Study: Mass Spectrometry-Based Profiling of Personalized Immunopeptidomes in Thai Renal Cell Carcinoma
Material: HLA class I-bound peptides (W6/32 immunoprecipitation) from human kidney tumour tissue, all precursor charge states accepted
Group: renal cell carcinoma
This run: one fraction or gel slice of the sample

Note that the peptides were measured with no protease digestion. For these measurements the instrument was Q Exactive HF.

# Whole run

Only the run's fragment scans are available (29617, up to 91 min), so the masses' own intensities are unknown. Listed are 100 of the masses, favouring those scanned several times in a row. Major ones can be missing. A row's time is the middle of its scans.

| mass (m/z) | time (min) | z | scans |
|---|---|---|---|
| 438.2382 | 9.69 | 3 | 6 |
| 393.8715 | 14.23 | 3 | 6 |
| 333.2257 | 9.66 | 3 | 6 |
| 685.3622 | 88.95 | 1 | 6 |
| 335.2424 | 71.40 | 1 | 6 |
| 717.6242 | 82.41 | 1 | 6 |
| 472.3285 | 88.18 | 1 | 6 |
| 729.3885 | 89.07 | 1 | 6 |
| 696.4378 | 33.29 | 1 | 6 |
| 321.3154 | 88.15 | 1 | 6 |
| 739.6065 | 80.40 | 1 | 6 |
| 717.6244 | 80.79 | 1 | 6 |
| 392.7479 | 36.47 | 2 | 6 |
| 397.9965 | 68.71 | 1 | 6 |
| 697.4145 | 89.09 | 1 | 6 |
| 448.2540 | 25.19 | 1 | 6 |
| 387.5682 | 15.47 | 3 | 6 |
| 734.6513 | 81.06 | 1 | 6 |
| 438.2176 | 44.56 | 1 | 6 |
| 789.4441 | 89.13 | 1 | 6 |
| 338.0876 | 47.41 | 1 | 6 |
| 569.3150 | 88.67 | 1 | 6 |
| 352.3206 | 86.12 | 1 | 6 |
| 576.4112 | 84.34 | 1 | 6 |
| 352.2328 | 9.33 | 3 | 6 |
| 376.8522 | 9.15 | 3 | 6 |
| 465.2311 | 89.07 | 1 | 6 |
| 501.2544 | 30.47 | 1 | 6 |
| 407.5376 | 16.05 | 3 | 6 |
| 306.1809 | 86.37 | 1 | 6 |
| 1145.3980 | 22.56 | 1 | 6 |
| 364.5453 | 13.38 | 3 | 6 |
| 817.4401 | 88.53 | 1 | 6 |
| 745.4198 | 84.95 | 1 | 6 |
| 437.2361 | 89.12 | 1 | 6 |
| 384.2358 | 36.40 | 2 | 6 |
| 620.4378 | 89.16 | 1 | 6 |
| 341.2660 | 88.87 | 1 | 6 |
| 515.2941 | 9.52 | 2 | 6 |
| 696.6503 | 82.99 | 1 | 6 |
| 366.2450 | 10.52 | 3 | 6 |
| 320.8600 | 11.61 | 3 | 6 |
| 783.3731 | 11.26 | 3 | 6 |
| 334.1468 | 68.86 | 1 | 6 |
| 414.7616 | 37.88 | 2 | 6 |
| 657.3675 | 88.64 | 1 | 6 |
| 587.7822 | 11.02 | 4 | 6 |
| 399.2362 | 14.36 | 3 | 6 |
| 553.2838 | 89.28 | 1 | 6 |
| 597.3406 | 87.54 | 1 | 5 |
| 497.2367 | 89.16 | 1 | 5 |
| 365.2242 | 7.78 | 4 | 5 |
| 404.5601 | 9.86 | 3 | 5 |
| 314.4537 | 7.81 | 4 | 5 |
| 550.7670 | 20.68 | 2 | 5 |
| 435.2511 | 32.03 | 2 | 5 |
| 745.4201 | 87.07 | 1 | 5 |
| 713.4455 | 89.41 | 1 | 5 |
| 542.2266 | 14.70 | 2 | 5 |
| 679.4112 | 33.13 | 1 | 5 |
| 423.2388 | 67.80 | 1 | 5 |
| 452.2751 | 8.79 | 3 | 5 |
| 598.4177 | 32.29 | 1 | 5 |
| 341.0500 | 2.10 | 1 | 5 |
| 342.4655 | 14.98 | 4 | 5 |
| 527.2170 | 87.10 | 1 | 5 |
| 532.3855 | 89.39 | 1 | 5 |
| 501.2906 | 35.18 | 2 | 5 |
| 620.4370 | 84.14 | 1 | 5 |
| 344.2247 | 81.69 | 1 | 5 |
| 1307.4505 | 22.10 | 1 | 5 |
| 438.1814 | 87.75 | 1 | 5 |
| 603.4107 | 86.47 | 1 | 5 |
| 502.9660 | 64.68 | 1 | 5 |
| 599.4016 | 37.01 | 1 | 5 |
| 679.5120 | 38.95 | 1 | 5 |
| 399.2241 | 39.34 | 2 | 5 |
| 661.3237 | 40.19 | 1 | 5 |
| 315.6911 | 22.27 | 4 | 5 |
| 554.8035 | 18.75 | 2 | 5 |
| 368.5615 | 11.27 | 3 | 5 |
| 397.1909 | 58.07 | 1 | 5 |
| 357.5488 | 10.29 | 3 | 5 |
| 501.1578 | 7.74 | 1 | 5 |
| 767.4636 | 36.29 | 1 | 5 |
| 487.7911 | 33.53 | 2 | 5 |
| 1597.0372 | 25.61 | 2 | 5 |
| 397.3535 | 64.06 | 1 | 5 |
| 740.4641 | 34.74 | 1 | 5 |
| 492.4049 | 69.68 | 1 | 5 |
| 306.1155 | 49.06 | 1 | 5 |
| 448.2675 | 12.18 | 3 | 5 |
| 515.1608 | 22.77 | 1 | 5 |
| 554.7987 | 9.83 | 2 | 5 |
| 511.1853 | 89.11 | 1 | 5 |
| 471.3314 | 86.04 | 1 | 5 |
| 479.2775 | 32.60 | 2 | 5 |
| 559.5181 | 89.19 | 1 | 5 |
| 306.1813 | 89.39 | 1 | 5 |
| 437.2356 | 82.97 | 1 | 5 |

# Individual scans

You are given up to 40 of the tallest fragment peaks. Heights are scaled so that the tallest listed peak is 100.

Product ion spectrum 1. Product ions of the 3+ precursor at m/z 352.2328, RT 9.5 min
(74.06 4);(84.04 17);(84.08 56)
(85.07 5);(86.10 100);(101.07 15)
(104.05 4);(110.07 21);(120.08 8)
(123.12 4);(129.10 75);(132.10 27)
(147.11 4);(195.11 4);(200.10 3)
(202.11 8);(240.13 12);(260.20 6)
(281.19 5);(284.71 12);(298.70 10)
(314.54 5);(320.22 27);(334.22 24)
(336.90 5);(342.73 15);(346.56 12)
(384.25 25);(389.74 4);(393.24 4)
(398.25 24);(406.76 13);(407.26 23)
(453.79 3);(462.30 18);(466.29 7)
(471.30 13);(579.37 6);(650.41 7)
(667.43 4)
Explained peaks: 84.04 is Q-NH3 immonium, 84.08 is K-NH3 immonium, 86.10 is L/I immonium, 101.07 is Q immonium, 132.10 is y(1), 260.20 is y(2), 298.70 is b(5)^2, 334.22 is b(6)^2, 346.56 is prec-NH3^3, 389.74 is b(7)-NH3^2, 398.25 is b(7)^2, 453.79 is b(8)-NH3^2, 462.30 is b(8)^2, 466.29 is b(4)-NH3, 579.37 is b(5)-NH3, 650.41 is b(6)-NH3, 667.43 is b(6)
Peptide: RRLGLAQKL [99%]
Source protein: N-alpha-acetyltransferase 10 (NAA10, P41227) (or a close relative)

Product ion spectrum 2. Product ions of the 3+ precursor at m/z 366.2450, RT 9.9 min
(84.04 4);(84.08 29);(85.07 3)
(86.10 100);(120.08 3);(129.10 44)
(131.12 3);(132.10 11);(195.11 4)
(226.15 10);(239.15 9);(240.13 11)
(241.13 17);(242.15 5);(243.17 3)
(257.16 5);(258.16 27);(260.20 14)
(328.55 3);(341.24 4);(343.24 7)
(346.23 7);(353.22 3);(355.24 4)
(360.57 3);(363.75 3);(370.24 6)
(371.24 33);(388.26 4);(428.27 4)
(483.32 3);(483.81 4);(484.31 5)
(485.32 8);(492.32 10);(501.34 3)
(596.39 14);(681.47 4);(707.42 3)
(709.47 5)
Explained peaks: 84.04 is Q-NH3 immonium, 84.08 is K-NH3 immonium, 86.10 is L/I immonium, 132.10 is y(1), 226.15 is internal-PK, 241.13 is b(2)-NH3, 242.15 is internal-IQ, 243.17 is y(2)-NH3, 257.16 is internal-QK, 258.16 is b(2), 260.20 is y(2), 343.24 is a(3), 346.23 is b(6)-H2O^2, 355.24 is b(6)^2, 360.57 is prec-NH3^3, 363.75 is y(6)^2, 370.24 is y(3)-H2O, 371.24 is b(3), 388.26 is y(3), 483.32 is b(8)^2, 484.31 is y(4)-NH3, 501.34 is y(4), 596.39 is b(5), 681.47 is a(6), 709.47 is b(6)
Peptide: TRIPKIQKL [99%]
Source protein: Heat shock cognate 71 kDa protein (HSPA8, P11142) (or a close relative)

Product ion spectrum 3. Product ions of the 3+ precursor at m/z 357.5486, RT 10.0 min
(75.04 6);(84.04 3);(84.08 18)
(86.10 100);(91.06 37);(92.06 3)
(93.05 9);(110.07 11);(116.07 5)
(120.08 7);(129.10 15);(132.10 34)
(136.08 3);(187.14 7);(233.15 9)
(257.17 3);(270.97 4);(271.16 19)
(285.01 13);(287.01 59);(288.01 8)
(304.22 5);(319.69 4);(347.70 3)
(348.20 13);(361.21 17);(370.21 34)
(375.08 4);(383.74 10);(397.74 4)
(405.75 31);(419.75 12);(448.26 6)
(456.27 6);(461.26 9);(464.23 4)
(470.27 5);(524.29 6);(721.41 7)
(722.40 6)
Explained peaks: 84.04 is E-H2O immonium, 86.10 is L/I immonium, 132.10 is y(1), 233.15 is y(2), 271.16 is b(4)^2, 319.69 is b(5)^2, 361.21 is b(6)-H2O^2, 370.21 is b(6)^2, 419.75 is b(7)^2, 461.26 is b(8)-H2O^2, 470.27 is b(8)^2, 524.29 is b(4)-NH3, 721.41 is b(6)-H2O
Peptide: RRVEPTVTI [99%]
Source protein: HLA class II histocompatibility antigen, DQ beta 1 chain (HLA-DQB1, P01920)

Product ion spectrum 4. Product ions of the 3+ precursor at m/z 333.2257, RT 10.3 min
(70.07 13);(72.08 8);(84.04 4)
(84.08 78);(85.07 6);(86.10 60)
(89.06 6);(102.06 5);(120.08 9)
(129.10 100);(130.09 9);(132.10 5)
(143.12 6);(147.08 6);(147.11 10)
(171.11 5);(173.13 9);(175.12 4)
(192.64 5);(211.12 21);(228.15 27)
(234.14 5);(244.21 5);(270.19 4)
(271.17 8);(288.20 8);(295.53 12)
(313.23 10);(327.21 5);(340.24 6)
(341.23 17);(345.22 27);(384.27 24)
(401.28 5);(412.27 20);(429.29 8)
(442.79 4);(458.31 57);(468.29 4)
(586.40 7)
Explained peaks: 84.08 is K-NH3 immonium, 86.10 is L/I immonium, 132.10 is y(1), 211.12 is b(2)-NH3, 228.15 is b(2), 270.19 is y(2)-H2O, 271.17 is y(2)-NH3, 288.20 is y(2), 313.23 is a(3), 327.21 is internal-GLR, 341.23 is b(3), 384.27 is a(4), 401.28 is y(3), 412.27 is b(4), 458.31 is y(4), 586.40 is y(5)
Peptide: ARIAKGLRL [99%]
Source protein: Large ribosomal subunit protein eL29 (RPL29, P47914)

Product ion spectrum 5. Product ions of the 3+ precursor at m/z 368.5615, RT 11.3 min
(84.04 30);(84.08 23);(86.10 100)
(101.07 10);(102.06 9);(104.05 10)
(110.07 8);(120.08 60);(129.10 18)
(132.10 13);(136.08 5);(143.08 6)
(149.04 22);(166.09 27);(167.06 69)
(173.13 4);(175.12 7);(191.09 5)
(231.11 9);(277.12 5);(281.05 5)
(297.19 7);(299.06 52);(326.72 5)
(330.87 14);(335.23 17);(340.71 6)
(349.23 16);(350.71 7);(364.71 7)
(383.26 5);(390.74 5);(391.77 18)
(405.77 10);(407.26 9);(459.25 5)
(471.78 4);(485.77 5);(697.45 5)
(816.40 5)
Explained peaks: 84.04 is Q-NH3 immonium, 84.08 is K-NH3 immonium, 86.10 is L/I immonium, 101.07 is Q immonium, 120.08 is F immonium, 166.09 is y(1), 277.12 is y(2)-NH3, 340.71 is b(6)-NH3^2, 349.23 is b(6)^2, 405.77 is b(7)^2, 697.45 is b(6)
Peptide: KRKGQVIQF [90%]
Source protein: Large ribosomal subunit protein eL42 (RPL36A, P83881) (or a close relative)

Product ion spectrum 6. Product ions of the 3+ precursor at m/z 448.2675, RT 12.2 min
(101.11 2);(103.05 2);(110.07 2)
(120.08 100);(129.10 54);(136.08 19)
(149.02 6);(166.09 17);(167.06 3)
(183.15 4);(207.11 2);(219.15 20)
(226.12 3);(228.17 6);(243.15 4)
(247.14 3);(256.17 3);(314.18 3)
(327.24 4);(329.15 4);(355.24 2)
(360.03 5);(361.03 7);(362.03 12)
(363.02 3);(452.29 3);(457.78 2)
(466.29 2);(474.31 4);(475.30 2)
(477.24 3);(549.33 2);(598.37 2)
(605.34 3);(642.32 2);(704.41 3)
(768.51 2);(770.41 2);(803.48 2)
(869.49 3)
Explained peaks: 101.11 is K immonium, 120.08 is F immonium, 136.08 is Y immonium, 166.09 is y(1), 219.15 is a(2), 228.17 is internal-VK, 243.15 is internal-KN, 247.14 is b(2), 314.18 is internal-NKA, 327.24 is internal-VKV, 329.15 is y(2), 474.31 is b(4), 477.24 is internal-NKAY, 598.37 is y(10)^2, 642.32 is y(5), 770.41 is y(6), 869.49 is y(7)
Peptide: FVKVVKNKAYF [99%]
Source protein: Large ribosomal subunit protein uL18 (RPL5, P46777)

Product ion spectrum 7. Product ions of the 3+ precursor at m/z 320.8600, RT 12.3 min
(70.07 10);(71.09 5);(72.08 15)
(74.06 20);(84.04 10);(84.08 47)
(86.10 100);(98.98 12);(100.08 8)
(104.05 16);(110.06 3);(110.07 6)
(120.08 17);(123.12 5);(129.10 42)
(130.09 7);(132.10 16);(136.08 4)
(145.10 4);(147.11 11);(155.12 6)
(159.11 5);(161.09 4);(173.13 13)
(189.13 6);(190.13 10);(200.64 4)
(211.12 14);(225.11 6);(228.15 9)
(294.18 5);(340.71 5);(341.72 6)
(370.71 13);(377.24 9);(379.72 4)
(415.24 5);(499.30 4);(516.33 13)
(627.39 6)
Explained peaks: 84.08 is K-NH3 immonium, 86.10 is L/I immonium, 104.05 is M immonium, 132.10 is y(1), 211.12 is b(2)-NH3, 228.15 is b(2), 370.71 is b(7)-H2O^2, 379.72 is b(7)^2, 415.24 is b(8)^2, 499.30 is b(5), 627.39 is b(6)
Peptide: ARLSAKMAL [99%]
Source protein: Phospholipid transfer protein (PLTP, P55058)

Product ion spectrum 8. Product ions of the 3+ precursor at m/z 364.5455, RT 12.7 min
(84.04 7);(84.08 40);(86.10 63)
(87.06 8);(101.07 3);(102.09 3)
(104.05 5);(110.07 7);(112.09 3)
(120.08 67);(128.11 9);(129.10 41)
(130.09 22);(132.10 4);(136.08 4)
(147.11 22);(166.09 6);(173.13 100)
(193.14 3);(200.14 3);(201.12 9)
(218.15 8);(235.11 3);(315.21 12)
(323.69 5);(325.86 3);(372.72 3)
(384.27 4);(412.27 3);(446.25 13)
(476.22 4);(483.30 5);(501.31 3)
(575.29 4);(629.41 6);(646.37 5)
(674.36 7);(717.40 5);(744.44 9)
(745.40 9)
Explained peaks: 84.08 is K-NH3 immonium, 86.10 is L/I immonium, 112.09 is R-NH3 immonium, 120.08 is F immonium, 129.10 is y(1)-H2O, 130.09 is y(1)-NH3, 147.11 is y(1), 173.13 is a(2), 200.14 is y(2)-H2O, 201.12 is b(2), 218.15 is y(2), 315.21 is y(6)^2, 372.72 is y(7)^2, 412.27 is internal-GRVV, 446.25 is y(8)^2, 476.22 is internal-FDGR, 629.41 is y(6), 744.44 is y(7)
Peptide: SIFDGRVVAK [99%]
Source protein: Calcium load-activated calcium channel (TMCO1, Q9UM00)

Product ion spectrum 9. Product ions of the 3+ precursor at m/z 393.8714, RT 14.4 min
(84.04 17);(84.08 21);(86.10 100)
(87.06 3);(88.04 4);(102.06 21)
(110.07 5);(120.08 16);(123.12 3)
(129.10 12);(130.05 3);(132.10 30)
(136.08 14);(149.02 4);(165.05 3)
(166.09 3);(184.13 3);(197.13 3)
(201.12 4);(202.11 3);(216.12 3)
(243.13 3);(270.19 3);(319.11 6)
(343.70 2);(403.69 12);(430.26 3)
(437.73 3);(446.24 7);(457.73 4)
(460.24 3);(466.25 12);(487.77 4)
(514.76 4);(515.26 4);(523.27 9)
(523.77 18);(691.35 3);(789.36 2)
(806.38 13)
Explained peaks: 84.04 is E-H2O immonium, 84.08 is K-NH3 immonium, 86.10 is L/I immonium, 87.06 is N immonium, 88.04 is D immonium, 102.06 is E immonium, 132.10 is y(1), 136.08 is Y immonium, 216.12 is b(3)-NH3^2, 243.13 is y(2)-H2O, 403.69 is b(6)^2, 430.26 is b(3)-H2O, 460.24 is b(7)^2, 691.35 is b(5), 789.36 is b(6)-NH3, 806.38 is b(6)
Peptide: KRYNEDLEL [99%]
Source protein: Proteasome subunit alpha type-2 (PSMA2, P25787)

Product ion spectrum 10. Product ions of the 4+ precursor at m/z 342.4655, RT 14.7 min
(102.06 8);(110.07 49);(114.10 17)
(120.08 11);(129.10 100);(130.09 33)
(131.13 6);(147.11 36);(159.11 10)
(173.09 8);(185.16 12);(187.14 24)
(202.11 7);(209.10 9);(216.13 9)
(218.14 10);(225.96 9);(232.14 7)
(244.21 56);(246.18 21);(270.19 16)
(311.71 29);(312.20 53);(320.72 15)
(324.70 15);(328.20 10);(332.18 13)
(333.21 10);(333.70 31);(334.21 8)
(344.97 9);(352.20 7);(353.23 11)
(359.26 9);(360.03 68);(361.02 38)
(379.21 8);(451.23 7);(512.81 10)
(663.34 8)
Explained peaks: 102.06 is E immonium, 110.07 is H immonium, 129.10 is y(1)-H2O, 130.09 is y(1)-NH3, 147.11 is y(1), 232.14 is b(4)-NH3^2, 246.18 is y(2), 332.18 is b(6)-NH3^2, 352.20 is internal-TIH, 359.26 is y(3), 451.23 is internal-IHAE, 512.81 is y(9)^2, 663.34 is b(6)-NH3
Peptide: KTIHAELSKLVK [90%]
Source protein: Peptidyl-prolyl cis-trans isomerase FKBP8 (FKBP8, Q14318)

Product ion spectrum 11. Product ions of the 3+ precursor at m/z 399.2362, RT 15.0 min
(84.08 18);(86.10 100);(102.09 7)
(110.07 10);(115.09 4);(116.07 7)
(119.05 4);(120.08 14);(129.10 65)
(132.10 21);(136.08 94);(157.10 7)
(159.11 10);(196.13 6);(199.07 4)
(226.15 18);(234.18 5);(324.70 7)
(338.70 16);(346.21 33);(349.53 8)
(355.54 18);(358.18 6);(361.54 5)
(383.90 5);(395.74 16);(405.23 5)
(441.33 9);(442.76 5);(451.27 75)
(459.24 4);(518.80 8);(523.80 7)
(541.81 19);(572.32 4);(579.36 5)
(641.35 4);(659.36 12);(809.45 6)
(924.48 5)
Explained peaks: 84.08 is K-NH3 immonium, 86.10 is L/I immonium, 132.10 is y(1), 136.08 is Y immonium, 226.15 is internal-PK, 338.70 is b(5)^2, 442.76 is b(7)-NH3^2, 451.27 is b(7)^2, 459.24 is b(3)-NH3, 523.80 is b(8)-H2O^2, 572.32 is b(4)-NH3, 659.36 is b(5)-NH3
Peptide: RRYLSPKYI [90%]
Source protein: Eukaryotic initiation factor 4A-I (EIF4A1, P60842)

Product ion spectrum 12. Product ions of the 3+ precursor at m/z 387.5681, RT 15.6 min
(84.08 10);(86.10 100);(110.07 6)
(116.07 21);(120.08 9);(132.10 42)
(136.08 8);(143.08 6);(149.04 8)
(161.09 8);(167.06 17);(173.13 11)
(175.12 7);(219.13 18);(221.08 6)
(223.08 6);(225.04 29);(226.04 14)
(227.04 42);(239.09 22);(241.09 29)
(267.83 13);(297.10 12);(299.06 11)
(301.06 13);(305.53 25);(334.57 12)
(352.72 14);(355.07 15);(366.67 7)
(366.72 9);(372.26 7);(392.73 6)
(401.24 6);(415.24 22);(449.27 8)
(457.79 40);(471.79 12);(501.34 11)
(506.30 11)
Explained peaks: 84.08 is K-NH3 immonium, 86.10 is L/I immonium, 132.10 is y(1), 136.08 is Y immonium, 219.13 is y(2), 366.72 is b(5)^2, 415.24 is b(6)^2, 471.79 is b(7)^2, 506.30 is b(8)-H2O^2
Peptide: RRKQYPISL [98%]
Source protein: ATP-dependent RNA helicase DDX3X (DDX3X, O00571) (or a close relative)

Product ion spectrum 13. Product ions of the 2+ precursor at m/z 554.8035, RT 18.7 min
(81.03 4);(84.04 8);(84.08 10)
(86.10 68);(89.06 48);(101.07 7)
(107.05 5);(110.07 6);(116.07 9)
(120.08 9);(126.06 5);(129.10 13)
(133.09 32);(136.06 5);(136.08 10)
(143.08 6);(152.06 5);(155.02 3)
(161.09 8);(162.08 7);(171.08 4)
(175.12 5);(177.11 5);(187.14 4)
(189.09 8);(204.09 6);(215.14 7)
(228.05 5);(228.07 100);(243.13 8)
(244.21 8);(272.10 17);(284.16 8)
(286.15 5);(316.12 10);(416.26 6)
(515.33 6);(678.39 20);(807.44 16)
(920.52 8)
Explained peaks: 84.04 is E-H2O immonium, 86.10 is L/I immonium, 101.07 is Q immonium, 136.08 is Y immonium, 161.09 is a(2), 171.08 is b(2)-H2O, 175.12 is y(1), 189.09 is b(2), 284.16 is b(3)-H2O, 286.15 is y(2)-NH3, 416.26 is y(3), 515.33 is y(4), 678.39 is y(5), 807.44 is y(6), 920.52 is y(7)
Peptide: STIEYVIQR [99%]
Source protein: Protein transport protein Sec23B (SEC23B, Q15437)

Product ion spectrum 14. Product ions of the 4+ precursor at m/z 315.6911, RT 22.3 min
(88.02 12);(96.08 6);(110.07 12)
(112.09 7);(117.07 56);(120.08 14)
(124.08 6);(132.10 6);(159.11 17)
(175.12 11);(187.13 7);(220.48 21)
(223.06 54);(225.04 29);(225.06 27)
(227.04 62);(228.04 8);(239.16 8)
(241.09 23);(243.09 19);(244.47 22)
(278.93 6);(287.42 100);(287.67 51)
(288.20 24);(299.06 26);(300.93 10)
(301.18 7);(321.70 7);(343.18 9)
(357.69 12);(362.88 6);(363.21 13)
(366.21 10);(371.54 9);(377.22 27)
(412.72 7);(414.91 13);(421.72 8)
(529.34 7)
Explained peaks: 112.09 is R-NH3 immonium, 120.08 is F immonium, 132.10 is y(1), 244.47 is b(5)^3, 288.20 is y(2), 357.69 is b(5)-NH3^2, 366.21 is b(5)^2, 421.72 is b(6)-NH3^2, 529.34 is y(4)
Peptide: RRFRDQIRL [90%]
Source protein: Basement membrane-specific heparan sulfate proteoglycan core protein (HSPG2, P98160)

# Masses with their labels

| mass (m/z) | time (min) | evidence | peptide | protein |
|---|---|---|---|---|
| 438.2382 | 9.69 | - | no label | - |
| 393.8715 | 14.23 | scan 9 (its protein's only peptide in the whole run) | KRYNEDLEL | PSMA2 (rests on one peptide) |
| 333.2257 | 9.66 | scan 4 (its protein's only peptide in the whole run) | ARIAKGLRL | RPL29 (rests on one peptide) |
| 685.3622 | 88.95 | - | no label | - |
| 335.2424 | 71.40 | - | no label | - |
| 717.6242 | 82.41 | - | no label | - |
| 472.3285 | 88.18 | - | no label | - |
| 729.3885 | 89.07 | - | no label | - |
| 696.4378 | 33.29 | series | likely an ethoxylated polymer, in a series with steps of C2H4O | - |
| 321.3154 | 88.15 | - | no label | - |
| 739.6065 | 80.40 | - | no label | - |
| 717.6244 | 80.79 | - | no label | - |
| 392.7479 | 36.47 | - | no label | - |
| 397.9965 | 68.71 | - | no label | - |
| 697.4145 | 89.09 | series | likely an ethoxylated polymer, in a series with steps of C2H4O | - |
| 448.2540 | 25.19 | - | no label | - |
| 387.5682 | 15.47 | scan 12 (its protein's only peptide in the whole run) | RRKQYPISL | DDX3X (or a close relative) (rests on one peptide) |
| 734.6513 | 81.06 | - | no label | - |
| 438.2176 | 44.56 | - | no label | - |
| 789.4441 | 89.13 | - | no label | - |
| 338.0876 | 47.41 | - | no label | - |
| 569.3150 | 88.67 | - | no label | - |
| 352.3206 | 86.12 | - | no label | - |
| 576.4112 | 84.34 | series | likely an ethoxylated polymer, in a series with steps of C2H4O | - |
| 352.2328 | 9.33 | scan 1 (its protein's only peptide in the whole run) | RRLGLAQKL | NAA10 (or a close relative) (rests on one peptide) |
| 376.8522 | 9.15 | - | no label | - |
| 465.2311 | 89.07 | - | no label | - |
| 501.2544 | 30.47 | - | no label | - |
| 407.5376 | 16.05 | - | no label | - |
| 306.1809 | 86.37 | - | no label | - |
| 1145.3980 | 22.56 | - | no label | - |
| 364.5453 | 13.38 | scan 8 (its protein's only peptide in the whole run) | SIFDGRVVAK | TMCO1 (rests on one peptide) |
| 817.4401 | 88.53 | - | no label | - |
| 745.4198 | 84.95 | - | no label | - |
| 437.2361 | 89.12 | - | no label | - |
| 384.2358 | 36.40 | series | likely an ethoxylated polymer, in a series with steps of C2H4O | - |
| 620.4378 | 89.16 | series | likely an ethoxylated polymer, in a series with steps of C2H4O | - |
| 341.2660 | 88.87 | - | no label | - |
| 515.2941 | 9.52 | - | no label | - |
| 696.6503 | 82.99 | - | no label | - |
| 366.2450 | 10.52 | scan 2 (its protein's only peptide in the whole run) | TRIPKIQKL | HSPA8 (or a close relative) (rests on one peptide) |
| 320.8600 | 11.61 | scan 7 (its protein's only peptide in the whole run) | ARLSAKMAL | PLTP (rests on one peptide) |
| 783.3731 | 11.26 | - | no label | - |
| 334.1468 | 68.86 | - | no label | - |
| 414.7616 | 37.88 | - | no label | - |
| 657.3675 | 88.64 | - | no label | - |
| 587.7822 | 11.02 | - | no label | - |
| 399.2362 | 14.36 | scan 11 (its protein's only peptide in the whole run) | RRYLSPKYI | EIF4A1 (rests on one peptide) |
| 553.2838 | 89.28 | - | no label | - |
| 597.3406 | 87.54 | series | likely an ethoxylated polymer, in a series with steps of C2H4O | - |
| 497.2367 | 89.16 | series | likely an ethoxylated polymer, in a series with steps of C2H4O | - |
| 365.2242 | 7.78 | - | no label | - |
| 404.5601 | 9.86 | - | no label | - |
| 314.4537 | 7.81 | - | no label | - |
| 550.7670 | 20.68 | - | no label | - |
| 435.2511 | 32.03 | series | likely an ethoxylated polymer, in a series with steps of C2H4O | - |
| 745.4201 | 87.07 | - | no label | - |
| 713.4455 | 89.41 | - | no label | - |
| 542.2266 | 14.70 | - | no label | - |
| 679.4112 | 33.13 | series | likely an ethoxylated polymer, in a series with steps of C2H4O | - |
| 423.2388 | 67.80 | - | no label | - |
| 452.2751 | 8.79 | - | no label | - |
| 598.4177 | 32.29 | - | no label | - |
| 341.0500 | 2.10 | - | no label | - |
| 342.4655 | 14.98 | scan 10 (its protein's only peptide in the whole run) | KTIHAELSKLVK | FKBP8 (rests on one peptide) |
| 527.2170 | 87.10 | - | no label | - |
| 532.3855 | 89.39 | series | likely an ethoxylated polymer, in a series with steps of C2H4O | - |
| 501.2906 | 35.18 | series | likely an ethoxylated polymer, in a series with steps of C2H4O | - |
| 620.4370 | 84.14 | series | likely an ethoxylated polymer, in a series with steps of C2H4O | - |
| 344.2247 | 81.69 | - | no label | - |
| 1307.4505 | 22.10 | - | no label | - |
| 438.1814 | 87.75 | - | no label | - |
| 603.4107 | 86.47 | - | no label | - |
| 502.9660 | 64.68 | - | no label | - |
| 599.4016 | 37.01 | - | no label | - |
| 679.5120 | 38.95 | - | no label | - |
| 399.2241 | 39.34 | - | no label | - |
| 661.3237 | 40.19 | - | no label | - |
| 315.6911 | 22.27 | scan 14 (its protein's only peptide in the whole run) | RRFRDQIRL | HSPG2 (rests on one peptide) |
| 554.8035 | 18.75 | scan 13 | STIEYVIQR | SEC23B |
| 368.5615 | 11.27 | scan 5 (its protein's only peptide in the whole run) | KRKGQVIQF | RPL36A (or a close relative) (rests on one peptide) |
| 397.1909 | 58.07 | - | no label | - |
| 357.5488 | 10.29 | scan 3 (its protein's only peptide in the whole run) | RRVEPTVTI | HLA-DQB1 (rests on one peptide) |
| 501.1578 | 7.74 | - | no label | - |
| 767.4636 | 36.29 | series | likely an ethoxylated polymer, in a series with steps of C2H4O | - |
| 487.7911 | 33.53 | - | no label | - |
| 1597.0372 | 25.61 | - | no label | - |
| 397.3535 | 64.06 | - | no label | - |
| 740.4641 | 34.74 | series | likely an ethoxylated polymer, in a series with steps of C2H4O | - |
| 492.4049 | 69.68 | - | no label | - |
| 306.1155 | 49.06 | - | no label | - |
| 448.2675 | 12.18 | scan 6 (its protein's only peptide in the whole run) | FVKVVKNKAYF | RPL5 (rests on one peptide) |
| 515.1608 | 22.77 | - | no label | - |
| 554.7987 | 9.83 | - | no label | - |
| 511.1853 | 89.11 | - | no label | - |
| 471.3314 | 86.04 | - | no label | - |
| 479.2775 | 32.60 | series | likely an ethoxylated polymer, in a series with steps of C2H4O | - |
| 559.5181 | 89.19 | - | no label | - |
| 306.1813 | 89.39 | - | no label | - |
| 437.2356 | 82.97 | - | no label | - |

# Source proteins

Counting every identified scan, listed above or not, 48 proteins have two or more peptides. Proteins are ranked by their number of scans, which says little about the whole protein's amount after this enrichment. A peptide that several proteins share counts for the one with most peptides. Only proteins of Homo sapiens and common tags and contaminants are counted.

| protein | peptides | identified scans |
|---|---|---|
| Mitochondrial import inner membrane translocase subunit Tim23B (TIMM23B, Q5SRD1) (or a close relative) | 2 | 20 |
| Plectin (PLEC, Q15149) | 4 | 16 |
| Large ribosomal subunit protein eL8 (RPL7A, P62424) | 2 | 16 |
| Protein transport protein Sec23B (SEC23B, Q15437) | 3 | 13 |
| Poly [ADP-ribose] polymerase tankyrase-2 (TNKS2, Q9H2K2) | 3 | 10 |
| Beta-2-microglobulin (B2M, P61769) | 3 | 9 |
| L-lactate dehydrogenase A chain (LDHA, P00338) | 3 | 8 |
| NADH dehydrogenase [ubiquinone] 1 subunit C2 (NDUFC2, O95298) | 3 | 8 |
| Small ribosomal subunit protein uS14 (RPS29, P62273) | 2 | 7 |
| Splicing factor 45 (RBM17, Q96I25) | 2 | 7 |
| Neuroblast differentiation-associated protein AHNAK (AHNAK, Q09666) | 3 | 6 |
| Fibrinogen gamma chain (FGG, P02679) | 3 | 6 |
| Trafficking protein particle complex subunit 5 (TRAPPC5, Q8IUR0) | 2 | 6 |
| Cytoplasmic dynein 1 heavy chain 1 (DYNC1H1, Q14204) | 2 | 6 |
| UDP-N-acetylhexosamine pyrophosphorylase (UAP1, Q16222) | 2 | 6 |
| Vimentin (VIM, P08670) | 4 | 5 |
| Histone H2B type 1-D (H2BC5, P58876) (or a close relative) | 2 | 5 |
| Derlin-1 (DERL1, Q9BUN8) | 2 | 5 |
| Histone H4 (H4C1, P62805) | 4 | 4 |
| Probable ATP-dependent RNA helicase DDX6 (DDX6, P26196) | 3 | 4 |
| Fructose-bisphosphate aldolase C (ALDOC, P09972) | 2 | 4 |
| Leucine--tRNA ligase, cytoplasmic (LARS1, Q9P2J5) | 2 | 4 |
| 60S ribosome subunit biogenesis protein NIP7 homolog (NIP7, Q9Y221) | 2 | 3 |
| Ubiquitin-like modifier-activating enzyme 1 (UBA1, P22314) | 2 | 3 |
| Eukaryotic translation initiation factor 3 subunit H (EIF3H, O15372) | 2 | 3 |
| Annexin A5 (ANXA5, P08758) | 2 | 3 |
| Short-chain dehydrogenase/reductase 3 (DHRS3, O75911) | 2 | 3 |
| Cell division control protein 6 homolog (CDC6, Q99741) | 2 | 2 |
| Collagen alpha-2(VI) chain (COL6A2, P12110) | 2 | 2 |
| InaD-like protein (PATJ, Q8NI35) | 2 | 2 |
| Poly(rC)-binding protein 1 (PCBP1, Q15365) (or a close relative) | 2 | 2 |
| Phosphoglycerate kinase 1 (PGK1, P00558) | 2 | 2 |
| DNA topoisomerase 2-binding protein 1 (TOPBP1, Q92547) | 2 | 2 |
| Sphingomyelin phosphodiesterase 4 (SMPD4, Q9NXE4) | 2 | 2 |
| Elongation factor 1-alpha 1 (EEF1A1, P68104) (or a close relative) | 2 | 2 |
| Glyceraldehyde-3-phosphate dehydrogenase (GAPDH, P04406) | 2 | 2 |
| Calponin-1 (CNN1, P51911) | 2 | 2 |
| Probable ATP-dependent RNA helicase DDX5 (DDX5, P17844) | 2 | 2 |
| Arrestin domain-containing protein 3 (ARRDC3, Q96B67) | 2 | 2 |
| Talin-1 (TLN1, Q9Y490) | 2 | 2 |
| 5'-AMP-activated protein kinase subunit gamma-1 (PRKAG1, P54619) | 2 | 2 |
| Histone deacetylase 2 (HDAC2, Q92769) | 2 | 2 |
| Protein mono-ADP-ribosyltransferase PARP14 (PARP14, Q460N5) | 2 | 2 |
| Renin receptor (ATP6AP2, O75787) | 2 | 2 |
| Protein virilizer homolog (VIRMA, Q69YN4) | 2 | 2 |
| Versican core protein (VCAN, P13611) | 2 | 2 |
| Protein flightless-1 homolog (FLII, Q13045) | 2 | 2 |
| Transmembrane protein 119 (TMEM119, Q4V9L6) | 2 | 2 |